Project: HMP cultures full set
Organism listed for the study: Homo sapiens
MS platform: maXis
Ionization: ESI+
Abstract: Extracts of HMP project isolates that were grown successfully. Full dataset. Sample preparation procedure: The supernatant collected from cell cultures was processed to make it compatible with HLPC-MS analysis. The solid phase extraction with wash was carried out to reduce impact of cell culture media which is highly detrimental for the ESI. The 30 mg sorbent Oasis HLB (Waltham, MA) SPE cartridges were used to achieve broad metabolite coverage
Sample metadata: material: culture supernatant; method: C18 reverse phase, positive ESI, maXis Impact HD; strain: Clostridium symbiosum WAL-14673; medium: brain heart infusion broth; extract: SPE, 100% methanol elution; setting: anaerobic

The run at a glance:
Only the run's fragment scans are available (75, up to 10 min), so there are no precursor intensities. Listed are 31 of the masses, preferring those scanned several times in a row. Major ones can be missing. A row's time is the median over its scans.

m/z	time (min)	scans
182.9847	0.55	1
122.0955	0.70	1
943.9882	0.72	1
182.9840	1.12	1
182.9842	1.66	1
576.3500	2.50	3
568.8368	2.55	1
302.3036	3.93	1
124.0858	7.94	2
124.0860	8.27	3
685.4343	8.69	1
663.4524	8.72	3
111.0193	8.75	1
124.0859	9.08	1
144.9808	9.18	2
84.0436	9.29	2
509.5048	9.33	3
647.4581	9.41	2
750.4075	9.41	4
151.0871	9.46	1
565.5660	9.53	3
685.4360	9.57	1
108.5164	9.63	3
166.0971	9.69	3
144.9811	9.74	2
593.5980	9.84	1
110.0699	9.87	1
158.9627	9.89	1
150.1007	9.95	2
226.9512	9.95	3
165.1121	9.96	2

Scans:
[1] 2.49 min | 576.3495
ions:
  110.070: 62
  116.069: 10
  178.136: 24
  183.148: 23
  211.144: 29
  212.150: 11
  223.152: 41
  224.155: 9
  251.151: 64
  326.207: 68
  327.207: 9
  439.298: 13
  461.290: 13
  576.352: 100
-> C28H46N7O6+; most likely C28H45N7O6 as [M+H]+. No structure assigned. Estimated probability 0.96. Class: Polypeptides.
Peaks:
576.352: C28H46N7O6+ precursor
212.150: C9H18N5O+
211.144: C11H19N2O2+
183.148: C10H19N2O+
178.136: C12H18O+•
110.070: C5H8N3+
Ranked candidates for C28H45N7O6 [M+H]+:
CC(C)CC(NC(=O)C1CCCN1C(=O)C(CC(C)C)NC(=O)C(N)Cc1cnc[nH]1)C(=O)N1CCCC1C(=O)O 13%
CCC(C)C(NC(=O)C1CCCN1C(=O)C(NC(=O)C(N)Cc1cnc[nH]1)C(C)CC)C(=O)N1CCCC1C(=O)O (in silico) 4%
CCC(C)C(NC(=O)C(N)Cc1cnc[nH]1)C(=O)N1CCCC1C(=O)NC(CC(C)C)C(=O)N1CCCC1C(=O)O (in silico) 3%
not listed 80%

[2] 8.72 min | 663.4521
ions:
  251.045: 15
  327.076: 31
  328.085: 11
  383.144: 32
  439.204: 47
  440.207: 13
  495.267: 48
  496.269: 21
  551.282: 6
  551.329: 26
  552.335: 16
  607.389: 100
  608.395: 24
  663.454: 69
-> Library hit: Tris(2,4-di-tert-butylphenyl)phosphate; C42H63O4P; [M+H]+; CC(C)(C)c1ccc(OP(=O)(Oc2ccc(C(C)(C)C)cc2C(C)(C)C)Oc2ccc(C(C)(C)C)cc2C(C)(C)C)c(C(C)(C)C)c1. Compound class: Organic acids and derivatives > Organic phosphoric acids and derivatives.
Peaks:
663.454: C42H64O4P+ precursor
607.389: C38H56O4P+ (C4H8 lost)
552.335: C34H49O4P+•
551.329: C34H48O4P+
495.267: C30H40O4P+
439.204: C26H32O4P+
327.076: C18H16O4P+

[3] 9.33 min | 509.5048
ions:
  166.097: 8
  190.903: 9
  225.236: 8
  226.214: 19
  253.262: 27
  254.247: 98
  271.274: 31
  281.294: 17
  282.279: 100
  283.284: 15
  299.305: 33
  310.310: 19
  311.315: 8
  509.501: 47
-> C32H65N2O2+; most likely C32H64N2O2 as [M+H]+. No structure assigned. Estimated probability 0.92. Class: Fatty Acyls.
Peaks:
509.501: C32H65N2O2+ precursor
310.310: C20H40NO+
299.305: C18H39N2O+
282.279: C18H36NO+
281.294: C18H37N2+
271.274: C16H35N2O+
254.247: C16H32NO+
253.262: C16H33N2+
Ranked candidates for C32H64N2O2 [M+H]+:
N-[2-(tetradecanoylamino)ethyl]hexadecanamide, CCCCCCCCCCCCCCCC(=O)NCCNC(=O)CCCCCCCCCCCCC 50%
not listed 50%

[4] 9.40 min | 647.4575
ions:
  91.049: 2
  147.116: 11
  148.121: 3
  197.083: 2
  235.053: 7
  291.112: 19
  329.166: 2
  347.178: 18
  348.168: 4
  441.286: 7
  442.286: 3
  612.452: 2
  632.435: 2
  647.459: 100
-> C42H64O3P+; most likely C42H63O3P as [M+H]+. No structure assigned. Estimated probability 0.89. Class: Benzene and substituted derivatives. This scan alone may not settle the call.
Peaks:
647.459: C42H64O3P+ precursor
632.435: C41H61O3P+•
291.112: C16H20O3P+
147.116: C11H15+

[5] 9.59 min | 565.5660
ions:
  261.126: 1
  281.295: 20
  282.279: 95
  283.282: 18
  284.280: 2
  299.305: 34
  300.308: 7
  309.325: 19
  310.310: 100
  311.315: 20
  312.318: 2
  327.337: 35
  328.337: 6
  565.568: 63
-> Likely N-[2-(hexadecanoylamino)ethyl]octadecanamide, CCCCCCCCCCCCCCCCCC(=O)NCCNC(=O)CCCCCCCCCCCCCCC or a close isomer (C36H72N2O2, [M+H]+). Estimated probability 0.73. Class: Fatty Acyls.
Peaks:
565.568: C36H73N2O2+ precursor
327.337: C20H43N2O+
310.310: C20H40NO+
309.325: C20H41N2+
299.305: C18H39N2O+
282.279: C18H36NO+
281.295: C18H37N2+

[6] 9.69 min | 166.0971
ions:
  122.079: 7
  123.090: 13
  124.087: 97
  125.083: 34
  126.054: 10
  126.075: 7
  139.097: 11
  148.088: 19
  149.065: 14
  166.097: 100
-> C8H12N3O+; most likely C8H11N3O as [M+H]+. No structure assigned. This scan alone may not settle the call. Estimated probability 0.81.
Peaks:
166.097: C8H12N3O+ precursor
124.087: C6H10N3+ (C2H2O lost)
123.090: C7H11N2+ (HNCO lost)
Ranked candidates for C8H11N3O [M+H]+:
N-(4,6-dimethylpyrimidin-2-yl)acetamide, CC(=O)Nc1nc(C)cc(C)n1 15%
not listed 85%

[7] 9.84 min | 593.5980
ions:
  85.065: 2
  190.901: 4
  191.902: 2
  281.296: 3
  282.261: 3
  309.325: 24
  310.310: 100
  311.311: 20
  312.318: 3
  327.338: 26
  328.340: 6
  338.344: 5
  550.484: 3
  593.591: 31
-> [M+H]+ of C38H76N2O2; a weak lead is CCCCCCCCCCCCCCCCCC(=O)NCCNC(=O)CCCCCCCCCCCCCCCCC or something close to it. Estimated probability 0.61. Class: Fatty Acyls. This scan alone may not settle the call.
Peaks:
593.591: C38H77N2O2+ precursor
327.338: C20H43N2O+
310.310: C20H40NO+
309.325: C20H41N2+

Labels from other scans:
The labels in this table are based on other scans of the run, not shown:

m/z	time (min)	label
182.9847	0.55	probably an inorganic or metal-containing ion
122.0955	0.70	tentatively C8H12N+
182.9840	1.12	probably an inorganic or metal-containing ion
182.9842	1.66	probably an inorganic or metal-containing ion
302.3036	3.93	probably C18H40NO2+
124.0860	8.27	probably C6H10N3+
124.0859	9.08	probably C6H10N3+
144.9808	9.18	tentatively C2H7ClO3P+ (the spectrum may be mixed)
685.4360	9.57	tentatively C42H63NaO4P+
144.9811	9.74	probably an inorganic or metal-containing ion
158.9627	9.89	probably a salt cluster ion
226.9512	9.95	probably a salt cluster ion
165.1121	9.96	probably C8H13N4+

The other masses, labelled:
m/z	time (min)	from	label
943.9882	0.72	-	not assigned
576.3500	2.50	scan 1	probably C28H45N7O6 [M+H]+
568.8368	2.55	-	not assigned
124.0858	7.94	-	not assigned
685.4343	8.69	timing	probably [M+Na]+ of the molecule that gives 663.4524 (putatively Tris(2,4-di-tert-butylphenyl)phosphate), usually a lab contaminant
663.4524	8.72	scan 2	putatively Tris(2,4-di-tert-butylphenyl)phosphate, C42H63O4P [M+H]+, usually a lab contaminant
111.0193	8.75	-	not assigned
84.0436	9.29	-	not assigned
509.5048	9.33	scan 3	probably C32H64N2O2 [M+H]+
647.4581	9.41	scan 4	probably C42H63O3P [M+H]+
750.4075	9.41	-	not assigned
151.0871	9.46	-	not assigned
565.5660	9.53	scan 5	likely N-[2-(hexadecanoylamino)ethyl]octadecanamide or an isomer, C36H72N2O2 [M+H]+, usually a lab contaminant
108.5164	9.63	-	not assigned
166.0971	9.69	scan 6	probably C8H11N3O [M+H]+
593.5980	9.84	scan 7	tentatively CCCCCCCCCCCCCCCCCC(=O)NCCNC(=O)CCCCCCCCCCCCCCCCC or an isomer, C38H76N2O2 [M+H]+, usually a lab contaminant
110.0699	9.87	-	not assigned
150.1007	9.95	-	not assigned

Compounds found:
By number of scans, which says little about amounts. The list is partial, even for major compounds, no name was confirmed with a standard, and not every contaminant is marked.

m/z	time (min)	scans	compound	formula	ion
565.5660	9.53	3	likely N-[2-(hexadecanoylamino)ethyl]octadecanamide or an isomer, usually a lab contaminant	C36H72N2O2	[M+H]+
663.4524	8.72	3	putatively Tris(2,4-di-tert-butylphenyl)phosphate, usually a lab contaminant	C42H63O4P	[M+H]+
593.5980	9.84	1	tentatively CCCCCCCCCCCCCCCCCC(=O)NCCNC(=O)CCCCCCCCCCCCCCCCC or an isomer, usually a lab contaminant	C38H76N2O2	[M+H]+